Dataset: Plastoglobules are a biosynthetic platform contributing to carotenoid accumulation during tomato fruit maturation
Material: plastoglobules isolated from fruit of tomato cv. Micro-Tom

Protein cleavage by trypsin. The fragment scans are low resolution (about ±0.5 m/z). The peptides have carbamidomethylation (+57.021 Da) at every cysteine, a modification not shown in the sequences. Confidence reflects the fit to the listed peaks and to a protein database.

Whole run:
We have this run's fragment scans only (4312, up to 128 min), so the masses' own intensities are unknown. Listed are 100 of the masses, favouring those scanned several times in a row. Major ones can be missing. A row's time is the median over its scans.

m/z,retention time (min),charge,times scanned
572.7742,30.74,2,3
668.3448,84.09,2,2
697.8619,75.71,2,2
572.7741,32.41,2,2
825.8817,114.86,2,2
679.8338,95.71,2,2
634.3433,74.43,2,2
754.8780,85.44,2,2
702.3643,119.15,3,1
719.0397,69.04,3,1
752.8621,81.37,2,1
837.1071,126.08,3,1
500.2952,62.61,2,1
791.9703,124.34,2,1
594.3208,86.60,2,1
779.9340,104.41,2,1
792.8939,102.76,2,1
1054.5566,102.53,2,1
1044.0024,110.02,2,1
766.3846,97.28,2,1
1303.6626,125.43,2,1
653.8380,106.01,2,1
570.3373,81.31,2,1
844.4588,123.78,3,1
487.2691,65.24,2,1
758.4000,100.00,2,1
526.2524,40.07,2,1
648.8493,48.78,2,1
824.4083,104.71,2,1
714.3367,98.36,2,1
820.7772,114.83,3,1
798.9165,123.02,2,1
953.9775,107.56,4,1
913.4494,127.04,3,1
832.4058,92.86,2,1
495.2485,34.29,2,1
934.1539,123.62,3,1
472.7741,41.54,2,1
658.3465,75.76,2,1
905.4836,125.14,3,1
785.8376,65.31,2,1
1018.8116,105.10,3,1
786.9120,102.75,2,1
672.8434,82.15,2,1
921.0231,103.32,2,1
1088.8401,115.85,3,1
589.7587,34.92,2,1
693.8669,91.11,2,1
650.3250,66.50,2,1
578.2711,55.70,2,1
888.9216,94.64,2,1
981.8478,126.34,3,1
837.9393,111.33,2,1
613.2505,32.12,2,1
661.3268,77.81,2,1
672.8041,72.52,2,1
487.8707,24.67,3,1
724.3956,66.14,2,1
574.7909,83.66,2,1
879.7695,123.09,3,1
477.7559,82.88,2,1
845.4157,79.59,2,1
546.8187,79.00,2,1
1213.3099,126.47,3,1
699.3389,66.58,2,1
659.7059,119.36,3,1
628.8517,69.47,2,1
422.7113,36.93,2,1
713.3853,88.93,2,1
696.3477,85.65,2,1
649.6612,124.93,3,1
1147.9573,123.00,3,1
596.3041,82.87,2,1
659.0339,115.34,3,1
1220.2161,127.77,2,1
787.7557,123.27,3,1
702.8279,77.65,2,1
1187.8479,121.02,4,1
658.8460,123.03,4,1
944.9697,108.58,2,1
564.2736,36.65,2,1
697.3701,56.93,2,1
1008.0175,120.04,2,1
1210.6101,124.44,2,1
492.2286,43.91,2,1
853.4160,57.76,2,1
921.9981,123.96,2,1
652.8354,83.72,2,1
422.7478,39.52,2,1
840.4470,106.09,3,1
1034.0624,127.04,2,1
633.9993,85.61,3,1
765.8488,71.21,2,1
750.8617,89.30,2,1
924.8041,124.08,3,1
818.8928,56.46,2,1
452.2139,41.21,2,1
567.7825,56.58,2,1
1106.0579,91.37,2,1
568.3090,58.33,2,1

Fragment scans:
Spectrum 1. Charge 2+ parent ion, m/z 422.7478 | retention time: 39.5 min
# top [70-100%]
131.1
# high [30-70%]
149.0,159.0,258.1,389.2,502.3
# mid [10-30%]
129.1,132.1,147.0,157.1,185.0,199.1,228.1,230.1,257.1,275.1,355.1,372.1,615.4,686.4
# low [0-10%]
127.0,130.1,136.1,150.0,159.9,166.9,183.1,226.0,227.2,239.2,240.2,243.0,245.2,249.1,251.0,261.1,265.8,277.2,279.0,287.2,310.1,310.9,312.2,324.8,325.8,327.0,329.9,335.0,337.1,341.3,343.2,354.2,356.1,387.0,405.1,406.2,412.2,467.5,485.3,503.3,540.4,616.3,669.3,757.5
Fragment annotation: 147.0 y1+ +K, 275.1 y2+ +Q, 389.2 y3+ +N, 502.3 y4+ +I, 615.4 y5+ +L, 686.4 y6+ +A, 757.5 y7+ +A, 159.0 b2+ +SA, 230.1 b3+ +A, 343.2 b4+ +L, 129.1 y1-H2O+, 257.1 y2-H2O+, 258.1 y2-NH3+, 372.1 y3-NH3+, 485.3 y4-NH3+, 131.1 a2+, 503.3 y4+ iso1, 616.3 y5+ iso1
Possible peptides:
1) SAALINQK - 0.99
Protein: Large ribosomal subunit protein uL6 alpha-beta domain-containing protein (A0A3Q7HJ28)

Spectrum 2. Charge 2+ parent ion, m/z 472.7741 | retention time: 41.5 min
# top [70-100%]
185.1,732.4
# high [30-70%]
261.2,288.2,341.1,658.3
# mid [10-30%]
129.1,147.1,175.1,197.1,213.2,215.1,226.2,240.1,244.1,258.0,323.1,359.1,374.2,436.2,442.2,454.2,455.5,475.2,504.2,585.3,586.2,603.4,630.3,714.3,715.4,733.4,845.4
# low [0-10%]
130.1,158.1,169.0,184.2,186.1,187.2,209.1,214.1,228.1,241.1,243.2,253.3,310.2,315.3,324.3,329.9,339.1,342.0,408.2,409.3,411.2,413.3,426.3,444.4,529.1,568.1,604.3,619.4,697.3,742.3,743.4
Fragment annotation: 147.1 y1+ +K, 261.2 y2+ +N, 374.2 y3+ +L, 475.2 y4+ +T, 603.4 y5+ +Q, 732.4 y6+ +E, 845.4 y7+ +I, 213.2 b2+ +VI, 129.1 y1-H2O+, 243.2 y2-H2O+, 244.1 y2-NH3+, 585.3 y5-H2O+, 714.3 y6-H2O+, 185.1 a2+, 733.4 y6+ iso1
Possible peptides:
1) VIEQTLNK - 0.99
Protein: Acetyl-coenzyme A carboxylase carboxyl transferase subunit beta, chloroplastic (accD, Q2MI91)

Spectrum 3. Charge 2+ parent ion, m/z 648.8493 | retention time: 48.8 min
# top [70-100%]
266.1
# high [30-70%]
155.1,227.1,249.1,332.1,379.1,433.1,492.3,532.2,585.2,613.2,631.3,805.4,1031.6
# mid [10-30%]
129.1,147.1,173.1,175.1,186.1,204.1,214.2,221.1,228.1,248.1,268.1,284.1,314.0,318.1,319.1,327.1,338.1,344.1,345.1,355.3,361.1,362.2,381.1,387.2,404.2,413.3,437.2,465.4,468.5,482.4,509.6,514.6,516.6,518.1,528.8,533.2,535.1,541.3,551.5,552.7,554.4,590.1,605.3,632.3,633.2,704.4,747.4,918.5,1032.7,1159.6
Fragment annotation: 147.1 y1+ +K, 204.1 y2+ +G, 319.1 y3+ +D, 433.1 y4+ +N, 532.2 y5+ +V, 633.2 y6+ +T, 704.4 y7+ +A, 805.4 y8+ +T, 918.5 y9+ +I, 1031.6 y10+ +L, 516.6 y10++, 1159.6 y11+ +Q, 266.1 b2+ +HQ, 379.1 b3+ +L, 492.3 b4+ +I, 129.1 y1-H2O+, 186.1 y2-H2O+, 248.1 b2-H2O+, 249.1 b2-NH3+, 361.1 b3-H2O+, 747.4 b7-H2O+, 1032.7 y10+ iso1
Possible peptides:
1) HQLITATVNDGK - 0.99
Protein: Oxygen-evolving enhancer protein 2, chloroplastic (PSBP, P29795)

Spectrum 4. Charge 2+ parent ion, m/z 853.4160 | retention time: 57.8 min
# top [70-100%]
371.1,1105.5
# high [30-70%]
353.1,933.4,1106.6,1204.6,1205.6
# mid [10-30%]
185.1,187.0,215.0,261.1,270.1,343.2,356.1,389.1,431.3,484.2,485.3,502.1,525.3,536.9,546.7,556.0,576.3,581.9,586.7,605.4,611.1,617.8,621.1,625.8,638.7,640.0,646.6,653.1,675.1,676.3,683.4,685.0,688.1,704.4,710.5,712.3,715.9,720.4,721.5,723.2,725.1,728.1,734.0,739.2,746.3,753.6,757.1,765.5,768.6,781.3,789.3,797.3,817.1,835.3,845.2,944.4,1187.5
Fragment annotation: 261.1 y2+ +NK, 431.3 y4+ +AV, 789.3 y7+ +TQE, 933.4 y9+ +GS, 1105.5 y11+ +GD, 1204.6 y12+ +V, 187.0 b2+ +DA, 389.1 b4+ +TT, 502.1 b5+ +I, 343.2 y3-NH3+, 1187.5 y12-NH3+, 270.1 b3-H2O+, 371.1 b4-H2O+, 484.2 b5-H2O+, 1106.6 y11+ iso1, 1205.6 y12+ iso1
Possible peptides:
1) DATTIVGDGSTQEAVNK - 0.99
Protein: RuBisCO large subunit-binding protein subunit beta, chloroplastic (LOC101253117, A0A3Q7ECG0)

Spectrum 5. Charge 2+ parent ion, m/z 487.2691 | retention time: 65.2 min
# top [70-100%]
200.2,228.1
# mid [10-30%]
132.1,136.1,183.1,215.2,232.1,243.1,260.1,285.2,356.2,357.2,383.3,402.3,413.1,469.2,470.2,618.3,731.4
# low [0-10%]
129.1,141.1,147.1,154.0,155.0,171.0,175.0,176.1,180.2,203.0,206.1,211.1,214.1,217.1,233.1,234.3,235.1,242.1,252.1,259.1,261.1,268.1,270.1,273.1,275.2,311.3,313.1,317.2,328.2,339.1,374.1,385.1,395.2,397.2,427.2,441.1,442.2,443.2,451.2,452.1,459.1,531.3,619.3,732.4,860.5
Fragment annotation: 175.0 y1+ +R, 402.3 y3+ +LN, 531.3 y4+ +E, 618.3 y5+ +S, 731.4 y6+ +I, 860.5 y7+ +E, 243.1 b2+ +IE, 356.2 b3+ +I, 215.2 a2+, 328.2 a3+, 619.3 y5+ iso1, 732.4 y6+ iso1
Possible peptides:
1) IEISELNR - 0.90
Protein: Keratin, type II cytoskeletal 2 epidermal (KRT2, P35908, Homo sapiens) (or a close relative), a common contaminant

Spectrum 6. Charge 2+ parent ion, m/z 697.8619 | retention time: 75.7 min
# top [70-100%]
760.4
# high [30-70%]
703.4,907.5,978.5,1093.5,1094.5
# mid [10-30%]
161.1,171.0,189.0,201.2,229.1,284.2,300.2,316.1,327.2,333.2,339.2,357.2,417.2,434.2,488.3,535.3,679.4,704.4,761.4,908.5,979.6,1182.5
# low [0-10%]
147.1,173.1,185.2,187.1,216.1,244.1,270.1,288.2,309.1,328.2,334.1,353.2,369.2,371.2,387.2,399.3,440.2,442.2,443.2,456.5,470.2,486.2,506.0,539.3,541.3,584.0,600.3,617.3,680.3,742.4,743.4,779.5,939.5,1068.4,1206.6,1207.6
Fragment annotation: 147.1 y1+ +K, 333.2 y3+ +SV, 434.2 y4+ +T, 535.3 y5+ +T, 703.4 y7+ +PA, 760.4 y8+ +G, 907.5 y9+ +F, 978.5 y10+ +A, 1093.5 y11+ +D, 1206.6 y12+ +I, 189.0 b2+ +TS, 417.2 b4+ +ID, 488.3 b5+ +A, 229.1 y2-NH3+, 316.1 y3-NH3+, 742.4 y8-H2O+, 171.0 b2-H2O+, 284.2 b3-H2O+, 399.3 b4-H2O+, 470.2 b5-H2O+, 617.3 b6-H2O+, 161.1 a2+, 704.4 y7+ iso1, 761.4 y8+ iso1, 908.5 y9+ iso1, 979.6 y10+ iso1, 1094.5 y11+ iso1, 1207.6 y12+ iso1
Possible peptides:
1) TSIDAFGPATTSVK - 0.99
Protein: AIG1-type G domain-containing protein (A0A3Q7J1E9)

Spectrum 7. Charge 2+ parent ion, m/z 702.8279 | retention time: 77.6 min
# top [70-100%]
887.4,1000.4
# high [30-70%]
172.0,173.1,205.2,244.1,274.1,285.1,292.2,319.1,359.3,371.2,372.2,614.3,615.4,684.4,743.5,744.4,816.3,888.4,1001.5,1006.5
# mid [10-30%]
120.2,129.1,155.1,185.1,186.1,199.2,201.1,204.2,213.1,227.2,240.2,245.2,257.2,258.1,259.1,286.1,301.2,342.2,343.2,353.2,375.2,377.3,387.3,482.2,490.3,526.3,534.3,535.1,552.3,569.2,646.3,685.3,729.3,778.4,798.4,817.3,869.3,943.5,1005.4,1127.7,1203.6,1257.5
Fragment annotation: 204.2 y2+ +GK, 319.1 y3+ +D, 482.2 y4+ +Y, 569.2 y5+ +S, 729.3 y6+ +C, 816.3 y7+ +S, 887.4 y8+ +A, 1000.4 y9+ +L, 1257.5 y12+ +GSI, 205.2 b2+ +FG, 292.2 b3+ +S, 129.1 y1-H2O+, 186.1 y2-H2O+, 301.2 y3-H2O+, 869.3 y8-H2O+, 274.1 b3-H2O+, 387.3 b4-H2O+, 377.3 a4+, 490.3 a5+, 817.3 y7+ iso1, 888.4 y8+ iso1, 1001.5 y9+ iso1
Possible peptides:
1) FGSILASCSYDGK - 0.99
Protein: Uncharacterized protein (LOC101265789, A0A3Q7FW84)

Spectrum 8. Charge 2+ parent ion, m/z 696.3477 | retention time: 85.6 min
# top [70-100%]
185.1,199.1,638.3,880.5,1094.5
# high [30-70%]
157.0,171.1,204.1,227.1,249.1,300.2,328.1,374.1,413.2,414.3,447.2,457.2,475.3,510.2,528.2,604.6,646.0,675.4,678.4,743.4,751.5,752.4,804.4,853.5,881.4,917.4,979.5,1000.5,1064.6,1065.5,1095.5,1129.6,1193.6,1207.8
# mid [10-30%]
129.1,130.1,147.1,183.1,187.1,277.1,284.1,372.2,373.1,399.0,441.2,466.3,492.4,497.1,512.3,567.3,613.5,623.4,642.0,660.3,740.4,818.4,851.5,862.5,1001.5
Fragment annotation: 147.1 y1+ +K, 204.1 y2+ +G, 414.3 y4+ +PI, 528.2 y5+ +N, 675.4 y6+ +M[+15.9949], 804.4 y7+ +E, 917.4 y8+ +L, 1064.6 y9+ +F, 1193.6 y10+ +E, 646.0 y11++ +P, 199.1 b2+ +TP, 328.1 b3+ +E, 475.3 b4+ +F, 129.1 y1-H2O+, 187.1 y2-NH3+, 457.2 b4-H2O+, 171.1 a2+, 300.2 a3+, 447.2 a4+, 1065.5 y9+ iso1
Possible peptides:
1) TPEFLEM[+15.9949]NPIGK - 0.99
Protein: Uncharacterized protein (LOC101248107, A0A3Q7GQM4)

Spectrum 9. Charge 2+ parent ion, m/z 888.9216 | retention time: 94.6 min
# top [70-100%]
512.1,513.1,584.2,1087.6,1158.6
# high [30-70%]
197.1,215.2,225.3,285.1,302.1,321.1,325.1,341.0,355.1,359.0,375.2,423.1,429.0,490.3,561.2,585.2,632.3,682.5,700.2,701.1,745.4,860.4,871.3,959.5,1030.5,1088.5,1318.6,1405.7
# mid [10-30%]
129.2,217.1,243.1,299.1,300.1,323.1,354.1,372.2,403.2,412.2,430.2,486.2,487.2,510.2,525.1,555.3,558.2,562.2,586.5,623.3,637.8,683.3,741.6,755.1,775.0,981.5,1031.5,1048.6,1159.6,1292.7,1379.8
Fragment annotation: 375.2 y3+ +LDK, 490.3 y4+ +D, 561.2 y5+ +A, 632.3 y6+ +A, 745.4 y7+ +L, 860.4 y8+ +D, 959.5 y9+ +V, 1030.5 y10+ +A, 1087.6 y11+ +G, 1158.6 y12+ +A, 1318.6 y13+ +C, 1405.7 y14+ +S, 243.1 b2+ +EL, 372.2 b3+ +E, 129.2 y1-H2O+, 354.1 b3-H2O+, 215.2 a2+, 1088.5 y11+ iso1, 1159.6 y12+ iso1
Possible peptides:
1) ELESCAGAVDLAADLDK - 0.99
Protein: Harpin binding protein 1 (HrBP1, Q5QJB4)

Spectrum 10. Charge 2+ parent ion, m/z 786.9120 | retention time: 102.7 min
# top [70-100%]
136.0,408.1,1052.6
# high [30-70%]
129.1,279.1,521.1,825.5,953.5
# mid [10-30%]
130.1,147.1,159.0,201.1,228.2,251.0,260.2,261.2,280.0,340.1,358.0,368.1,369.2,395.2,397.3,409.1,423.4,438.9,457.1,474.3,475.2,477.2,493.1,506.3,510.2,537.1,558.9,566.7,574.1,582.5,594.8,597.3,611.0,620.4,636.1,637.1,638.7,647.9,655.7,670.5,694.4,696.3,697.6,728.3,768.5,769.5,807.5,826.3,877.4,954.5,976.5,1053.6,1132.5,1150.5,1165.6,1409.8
Fragment annotation: 147.1 y1+ +K, 260.2 y2+ +L, 423.4 y3+ +Y, 510.2 y4+ +S, 597.3 y5+ +S, 696.3 y6+ +V, 825.5 y7+ +E, 953.5 y8+ +K, 477.2 y8++, 1052.6 y9+ +V, 1165.6 y10+ +I, 647.9 y11++ +E, 1409.8 y12+ +D, 279.1 b2+ +YD, 408.1 b3+ +E, 521.1 b4+ +I, 620.4 b5+ +V, 877.4 b7+ +KE, 976.5 b8+ +V, 1150.5 b10+ +SS, 129.1 y1-H2O+, 1132.5 b10-H2O+, 251.0 a2+, 409.1 b3+ iso1, 826.3 y7+ iso1, 954.5 y8+ iso1, 1053.6 y9+ iso1
Possible peptides:
1) YDEIVKEVSSYLK - 0.99
Protein: Elongation factor 1-alpha (P17786)

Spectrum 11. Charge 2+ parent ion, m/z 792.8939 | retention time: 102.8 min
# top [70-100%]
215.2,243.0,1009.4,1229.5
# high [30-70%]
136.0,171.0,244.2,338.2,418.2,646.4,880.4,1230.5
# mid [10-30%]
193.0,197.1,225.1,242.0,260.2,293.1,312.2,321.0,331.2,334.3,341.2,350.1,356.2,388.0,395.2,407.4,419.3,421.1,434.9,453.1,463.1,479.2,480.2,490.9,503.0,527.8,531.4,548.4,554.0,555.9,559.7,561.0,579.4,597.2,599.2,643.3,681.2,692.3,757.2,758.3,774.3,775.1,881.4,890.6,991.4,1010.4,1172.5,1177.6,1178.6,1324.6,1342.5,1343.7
Fragment annotation: 244.2 y2+ +PK, 331.2 y3+ +S, 418.2 y4+ +S, 531.4 y5+ +L, 646.4 y6+ +D, 880.4 y8+ +SF, 1009.4 y9+ +E, 1172.5 y10+ +Y, 1229.5 y11+ +G, 1342.5 y12+ +L, 243.0 b2+ +EL, 356.2 b3+ +L, 991.4 y9-H2O+, 225.1 b2-H2O+, 338.2 b3-H2O+, 395.2 b4-H2O+, 774.3 b7-H2O+, 215.2 a2+, 136.0 Imm-Y, 419.3 y4+ iso1, 881.4 y8+ iso1, 1010.4 y9+ iso1, 1230.5 y11+ iso1, 1343.7 y12+ iso1
Possible peptides:
1) ELLGYESFDLSSPK - 0.99
Protein: Methyltransferase type 11 domain-containing protein (K4D5L8)

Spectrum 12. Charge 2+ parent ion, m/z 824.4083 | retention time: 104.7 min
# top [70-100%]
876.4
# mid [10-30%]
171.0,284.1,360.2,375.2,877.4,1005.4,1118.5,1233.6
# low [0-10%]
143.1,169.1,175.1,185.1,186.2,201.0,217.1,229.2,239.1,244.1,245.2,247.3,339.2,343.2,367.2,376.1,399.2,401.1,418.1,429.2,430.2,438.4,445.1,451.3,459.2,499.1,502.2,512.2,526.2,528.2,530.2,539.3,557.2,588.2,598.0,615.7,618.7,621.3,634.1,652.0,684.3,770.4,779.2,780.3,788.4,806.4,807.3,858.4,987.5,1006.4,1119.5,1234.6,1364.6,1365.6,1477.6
Fragment annotation: 175.1 y1+ +R, 375.2 y3+ +SI, 621.3 y5+ +MD, 779.2 y7+ +GT, 876.4 y8+ +P, 1005.4 y9+ +E, 1118.5 y10+ +L, 1233.6 y11+ +D, 1364.6 y12+ +M, 1477.6 y13+ +L, 171.0 b2+ +AV, 284.1 b3+ +L, 530.2 b5+ +MD, 858.4 y8-H2O+, 987.5 y9-H2O+, 512.2 b5-H2O+, 143.1 a2+, 502.2 a5+, 376.1 y3+ iso1, 780.3 y7+ iso1, 877.4 y8+ iso1, 1006.4 y9+ iso1, 1119.5 y10+ iso1, 1234.6 y11+ iso1, 1365.6 y12+ iso1
Possible peptides:
1) AVLMDLEPGTMDSIR - 0.99
Protein: a variant or close relative of Tubulin beta chain (LOC101265829, A0A3Q7GRM6)

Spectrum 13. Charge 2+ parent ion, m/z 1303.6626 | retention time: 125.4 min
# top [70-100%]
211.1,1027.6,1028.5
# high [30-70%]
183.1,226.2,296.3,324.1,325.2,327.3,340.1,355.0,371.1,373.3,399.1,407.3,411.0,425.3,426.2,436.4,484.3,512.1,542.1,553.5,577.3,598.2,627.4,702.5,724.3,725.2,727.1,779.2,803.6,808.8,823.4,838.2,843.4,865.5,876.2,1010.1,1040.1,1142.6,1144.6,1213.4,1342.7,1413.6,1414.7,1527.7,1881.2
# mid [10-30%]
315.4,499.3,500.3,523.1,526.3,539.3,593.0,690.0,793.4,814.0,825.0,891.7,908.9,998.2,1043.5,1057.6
Fragment annotation: 373.3 y3+ +PTR, 577.3 y5+ +GF, 724.3 y6+ +F, 1027.6 y9+ +GFV, 1142.6 y10+ +D, 1342.7 y12+ +EA, 1413.6 y13+ +A, 399.1 b4+, 484.3 a5+, 823.4 y7+ or b8+, 725.2 y6+ iso1, 1028.5 y9+ iso1
Possible peptides:
1) SDVPIITPQELAEADGFVFGFPTR - 0.99
Protein: NAD(P)H dehydrogenase (quinone) (LOC101245803, A0A3Q7IA99)

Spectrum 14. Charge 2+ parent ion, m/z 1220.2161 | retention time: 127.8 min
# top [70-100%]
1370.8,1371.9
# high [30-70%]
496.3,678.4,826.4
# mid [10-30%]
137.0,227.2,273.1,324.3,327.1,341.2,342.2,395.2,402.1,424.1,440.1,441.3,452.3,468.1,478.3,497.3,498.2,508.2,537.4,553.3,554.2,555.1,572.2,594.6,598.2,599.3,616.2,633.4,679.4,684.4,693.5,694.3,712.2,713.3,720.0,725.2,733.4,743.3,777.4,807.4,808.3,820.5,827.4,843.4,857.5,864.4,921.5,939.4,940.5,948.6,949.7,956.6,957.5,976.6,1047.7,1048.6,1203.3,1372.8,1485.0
Fragment annotation: 395.2 y3+ +FTK, 508.2 y4+ +I, 678.4 y6+ +GL, 777.4 y7+ +V, 948.6 y9+ +GN, 1047.7 y10+ +V, 1370.8 y13+ +PLL, 273.1 b3+ +TGN, 402.1 b4+ +E, 616.2 b6+ +TI, 843.4 b8+ +LN, 956.6 b9+ +L, 598.2 b6-H2O+, 712.2 b7-NH3+, 826.4 b8-NH3+, 939.4 b9-NH3+, 827.4 b8-NH3+ iso1
Possible peptides:
1) TGNETILNLIPLLVGNVGLIFTK - 0.99
Protein: 60S acidic ribosomal protein P0 (LOC101261521, A0A3Q7HH02)

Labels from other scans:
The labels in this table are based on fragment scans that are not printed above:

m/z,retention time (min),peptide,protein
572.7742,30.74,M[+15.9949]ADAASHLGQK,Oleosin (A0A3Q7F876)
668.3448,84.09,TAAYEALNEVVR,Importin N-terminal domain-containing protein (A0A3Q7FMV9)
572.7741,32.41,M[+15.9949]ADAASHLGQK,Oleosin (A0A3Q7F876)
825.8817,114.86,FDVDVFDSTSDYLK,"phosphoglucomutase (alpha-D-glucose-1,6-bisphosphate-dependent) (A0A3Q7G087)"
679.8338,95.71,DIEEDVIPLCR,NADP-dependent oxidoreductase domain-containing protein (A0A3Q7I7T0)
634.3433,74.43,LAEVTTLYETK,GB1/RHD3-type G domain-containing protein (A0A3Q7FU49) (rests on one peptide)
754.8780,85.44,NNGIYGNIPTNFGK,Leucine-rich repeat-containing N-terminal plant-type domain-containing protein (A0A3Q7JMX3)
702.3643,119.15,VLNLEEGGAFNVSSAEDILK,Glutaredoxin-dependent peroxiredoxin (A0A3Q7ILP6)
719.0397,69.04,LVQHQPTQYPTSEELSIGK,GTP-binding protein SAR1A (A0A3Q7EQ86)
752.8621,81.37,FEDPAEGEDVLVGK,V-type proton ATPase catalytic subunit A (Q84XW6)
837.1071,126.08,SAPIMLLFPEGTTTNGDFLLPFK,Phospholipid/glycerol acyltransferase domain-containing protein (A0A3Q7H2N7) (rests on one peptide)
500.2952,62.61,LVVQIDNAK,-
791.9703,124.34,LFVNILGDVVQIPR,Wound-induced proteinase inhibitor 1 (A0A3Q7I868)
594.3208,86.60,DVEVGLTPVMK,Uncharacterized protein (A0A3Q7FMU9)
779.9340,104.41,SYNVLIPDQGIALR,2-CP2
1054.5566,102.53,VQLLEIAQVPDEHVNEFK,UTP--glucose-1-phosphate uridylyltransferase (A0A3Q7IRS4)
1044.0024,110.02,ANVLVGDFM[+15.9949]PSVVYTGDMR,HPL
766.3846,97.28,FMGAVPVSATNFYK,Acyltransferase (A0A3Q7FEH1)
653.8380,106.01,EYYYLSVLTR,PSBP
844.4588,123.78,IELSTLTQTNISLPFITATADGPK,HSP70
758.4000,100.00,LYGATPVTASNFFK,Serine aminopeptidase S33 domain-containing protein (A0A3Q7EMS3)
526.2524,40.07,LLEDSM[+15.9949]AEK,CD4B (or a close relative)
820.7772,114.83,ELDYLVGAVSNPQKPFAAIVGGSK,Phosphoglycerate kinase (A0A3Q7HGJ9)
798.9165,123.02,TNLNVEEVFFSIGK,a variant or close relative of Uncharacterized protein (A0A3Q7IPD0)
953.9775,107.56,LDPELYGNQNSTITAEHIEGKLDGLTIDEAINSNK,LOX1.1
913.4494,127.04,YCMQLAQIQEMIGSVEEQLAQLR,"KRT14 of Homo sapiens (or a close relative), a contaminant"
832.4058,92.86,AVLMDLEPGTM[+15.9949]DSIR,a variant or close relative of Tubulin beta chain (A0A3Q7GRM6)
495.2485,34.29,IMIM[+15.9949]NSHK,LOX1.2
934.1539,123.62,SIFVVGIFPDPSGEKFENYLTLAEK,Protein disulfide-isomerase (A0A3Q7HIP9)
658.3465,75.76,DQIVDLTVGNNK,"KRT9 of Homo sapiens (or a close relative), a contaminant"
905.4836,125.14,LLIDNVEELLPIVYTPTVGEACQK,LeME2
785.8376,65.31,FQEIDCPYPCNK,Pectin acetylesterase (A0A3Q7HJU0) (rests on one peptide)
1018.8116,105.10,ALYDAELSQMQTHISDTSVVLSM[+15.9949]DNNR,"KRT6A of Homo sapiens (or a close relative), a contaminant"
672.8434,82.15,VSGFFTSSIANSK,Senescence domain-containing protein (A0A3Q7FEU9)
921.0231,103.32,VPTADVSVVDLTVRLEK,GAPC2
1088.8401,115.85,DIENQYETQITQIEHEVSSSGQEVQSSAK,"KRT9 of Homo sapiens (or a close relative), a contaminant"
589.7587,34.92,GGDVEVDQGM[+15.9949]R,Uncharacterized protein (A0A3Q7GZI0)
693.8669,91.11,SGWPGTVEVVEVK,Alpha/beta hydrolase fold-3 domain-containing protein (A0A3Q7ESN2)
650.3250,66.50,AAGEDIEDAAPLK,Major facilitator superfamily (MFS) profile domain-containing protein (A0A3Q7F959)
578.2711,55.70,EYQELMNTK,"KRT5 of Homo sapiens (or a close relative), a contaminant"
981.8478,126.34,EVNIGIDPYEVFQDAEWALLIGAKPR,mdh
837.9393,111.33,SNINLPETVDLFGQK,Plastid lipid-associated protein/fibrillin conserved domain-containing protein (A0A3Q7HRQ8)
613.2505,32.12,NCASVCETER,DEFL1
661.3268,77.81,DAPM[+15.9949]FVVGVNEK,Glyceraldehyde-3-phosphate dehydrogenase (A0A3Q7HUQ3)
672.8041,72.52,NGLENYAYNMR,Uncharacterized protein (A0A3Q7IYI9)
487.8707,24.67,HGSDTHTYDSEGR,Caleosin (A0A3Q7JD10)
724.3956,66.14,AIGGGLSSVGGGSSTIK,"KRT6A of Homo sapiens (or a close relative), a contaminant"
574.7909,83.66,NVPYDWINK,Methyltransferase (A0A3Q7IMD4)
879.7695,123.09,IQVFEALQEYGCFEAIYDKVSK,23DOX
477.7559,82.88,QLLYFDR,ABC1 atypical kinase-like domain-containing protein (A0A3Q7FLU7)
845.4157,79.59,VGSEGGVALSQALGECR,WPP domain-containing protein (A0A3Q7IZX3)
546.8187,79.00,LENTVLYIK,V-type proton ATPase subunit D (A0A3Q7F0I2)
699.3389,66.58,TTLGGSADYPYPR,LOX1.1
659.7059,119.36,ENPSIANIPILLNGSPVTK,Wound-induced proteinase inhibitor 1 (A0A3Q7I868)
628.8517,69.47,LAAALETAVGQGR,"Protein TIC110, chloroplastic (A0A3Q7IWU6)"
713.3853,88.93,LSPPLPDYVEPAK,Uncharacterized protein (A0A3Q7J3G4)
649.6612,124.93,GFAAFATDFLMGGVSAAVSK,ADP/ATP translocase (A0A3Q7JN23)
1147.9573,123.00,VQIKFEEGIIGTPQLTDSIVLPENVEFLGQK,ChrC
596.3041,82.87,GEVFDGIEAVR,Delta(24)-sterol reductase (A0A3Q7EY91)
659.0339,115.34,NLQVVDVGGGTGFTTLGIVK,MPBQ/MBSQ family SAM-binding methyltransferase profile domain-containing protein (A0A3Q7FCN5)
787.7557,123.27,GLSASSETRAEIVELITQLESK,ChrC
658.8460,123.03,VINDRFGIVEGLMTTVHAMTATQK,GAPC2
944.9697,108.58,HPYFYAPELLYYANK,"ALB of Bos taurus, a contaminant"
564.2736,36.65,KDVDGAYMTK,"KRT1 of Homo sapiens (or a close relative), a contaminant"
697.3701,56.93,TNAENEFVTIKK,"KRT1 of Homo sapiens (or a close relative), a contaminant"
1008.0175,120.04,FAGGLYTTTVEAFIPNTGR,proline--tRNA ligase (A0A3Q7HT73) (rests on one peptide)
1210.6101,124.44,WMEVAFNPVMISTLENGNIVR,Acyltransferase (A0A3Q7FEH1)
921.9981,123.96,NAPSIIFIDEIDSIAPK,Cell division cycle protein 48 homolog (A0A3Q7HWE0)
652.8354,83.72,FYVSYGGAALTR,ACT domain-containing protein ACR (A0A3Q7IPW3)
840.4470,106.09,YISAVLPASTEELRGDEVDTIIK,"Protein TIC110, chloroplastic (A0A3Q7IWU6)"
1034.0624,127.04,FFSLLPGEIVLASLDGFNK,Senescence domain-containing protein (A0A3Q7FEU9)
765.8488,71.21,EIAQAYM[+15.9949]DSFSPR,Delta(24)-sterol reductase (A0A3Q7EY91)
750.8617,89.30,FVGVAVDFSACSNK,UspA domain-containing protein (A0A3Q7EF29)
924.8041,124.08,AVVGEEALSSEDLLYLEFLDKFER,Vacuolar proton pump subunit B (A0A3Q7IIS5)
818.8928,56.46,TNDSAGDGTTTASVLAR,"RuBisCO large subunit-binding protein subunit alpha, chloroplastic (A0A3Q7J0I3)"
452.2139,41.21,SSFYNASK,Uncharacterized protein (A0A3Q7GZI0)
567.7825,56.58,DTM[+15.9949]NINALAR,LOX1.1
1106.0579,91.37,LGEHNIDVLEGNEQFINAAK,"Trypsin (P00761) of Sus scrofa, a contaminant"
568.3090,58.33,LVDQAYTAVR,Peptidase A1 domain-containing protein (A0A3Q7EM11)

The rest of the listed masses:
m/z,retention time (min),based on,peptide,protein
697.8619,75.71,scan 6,TSIDAFGPATTSVK,AIG1-type G domain-containing protein (A0A3Q7J1E9)
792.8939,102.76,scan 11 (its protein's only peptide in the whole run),ELLGYESFDLSSPK,Methyltransferase type 11 domain-containing protein (K4D5L8) (rests on one peptide)
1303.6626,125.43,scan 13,SDVPIITPQELAEADGFVFGFPTR,NAD(P)H dehydrogenase (quinone) (A0A3Q7IA99)
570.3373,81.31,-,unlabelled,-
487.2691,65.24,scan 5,IEISELNR,"KRT2 of Homo sapiens (or a close relative), a contaminant"
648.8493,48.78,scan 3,HQLITATVNDGK,PSBP
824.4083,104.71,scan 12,AVLMDLEPGTMDSIR,a variant or close relative of Tubulin beta chain (A0A3Q7GRM6)
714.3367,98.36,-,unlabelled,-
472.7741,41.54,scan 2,VIEQTLNK,accD
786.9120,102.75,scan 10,YDEIVKEVSSYLK,Elongation factor 1-alpha (P17786)
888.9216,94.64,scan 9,ELESCAGAVDLAADLDK,HrBP1
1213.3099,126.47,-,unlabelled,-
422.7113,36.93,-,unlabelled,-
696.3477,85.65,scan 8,TPEFLEM[+15.9949]NPIGK,Uncharacterized protein (A0A3Q7GQM4)
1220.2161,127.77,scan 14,TGNETILNLIPLLVGNVGLIFTK,60S acidic ribosomal protein P0 (A0A3Q7HH02)
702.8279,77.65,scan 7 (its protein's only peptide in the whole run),FGSILASCSYDGK,Uncharacterized protein (A0A3Q7FW84) (rests on one peptide)
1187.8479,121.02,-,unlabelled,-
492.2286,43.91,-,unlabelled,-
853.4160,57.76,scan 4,DATTIVGDGSTQEAVNK,"RuBisCO large subunit-binding protein subunit beta, chloroplastic (A0A3Q7ECG0)"
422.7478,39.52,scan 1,SAALINQK,Large ribosomal subunit protein uL6 alpha-beta domain-containing protein (A0A3Q7HJ28)
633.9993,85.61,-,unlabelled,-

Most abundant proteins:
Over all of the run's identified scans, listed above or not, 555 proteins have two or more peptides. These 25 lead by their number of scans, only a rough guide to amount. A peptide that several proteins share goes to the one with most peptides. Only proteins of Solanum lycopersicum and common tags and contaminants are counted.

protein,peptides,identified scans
"Keratin, type I cytoskeletal 9 (KRT9, P35527, Homo sapiens), a common contaminant",38,102
"Albumin (ALB, P02769, Bos taurus), a common contaminant",56,101
"Keratin, type II cytoskeletal 1 (KRT1, P04264, Homo sapiens), a common contaminant",35,94
"Linoleate 9S-lipoxygenase A (LOX1.1, P38415)",51,89
"Keratin, type I cytoskeletal 10 (KRT10, P13645, Homo sapiens), a common contaminant",34,83
"Linoleate 9S-lipoxygenase B (LOX1.2, P38416)",43,65
"Keratin, type II cytoskeletal 2 epidermal (KRT2, P35908, Homo sapiens), a common contaminant",42,63
"Keratin, type II cytoskeletal 5 (KRT5, P13647, Homo sapiens), a common contaminant",30,47
"Keratin, type I cytoskeletal 16 (KRT16, P08779, Homo sapiens), a common contaminant",27,47
"Keratin, type I cytoskeletal 14 (KRT14, P02533, Homo sapiens), a common contaminant",16,38
"Trypsin (P00761, Sus scrofa), a common contaminant",10,37
"Polyphenol oxidase E, chloroplastic (Q08307)",22,31
"Plastid lipid-associated protein/fibrillin conserved domain-containing protein (LOC101266439, A0A3Q7HRQ8)",14,30
"Plastid lipid associated protein CHRC (ChrC, Q0ZPA3)",19,29
"Pectinesterase 1 (PME1.9, P14280)",18,29
"Lipoxygenase (loxC, Q96573)",22,26
"Uncharacterized protein (LOC101264635, A0A3Q7GZI0)",17,26
"Pyruvate, phosphate dikinase, chloroplastic (LOC101267346, A0A3Q7EHY3)",18,25
"Desmoglein-1 (DSG1, Q02413, Homo sapiens), a common contaminant",20,24
"Cupin type-1 domain-containing protein (LOC101258989, A0A3Q7IWI5)",18,24
"Keratin, type II cytoskeletal 6A (KRT6A, P02538, Homo sapiens), a common contaminant",15,24
"Tocopherol cyclase (LOC101263925, A0A3Q7HS19)",16,23
"ATP synthase subunit beta, chloroplastic (atpB, Q2MI93)",15,23
"ATP synthase subunit beta (LOC101261919, A0A3Q7GD18)",17,21
"Glyceraldehyde-3-phosphate dehydrogenase (GAPC2, A0A3Q7GDG7)",12,21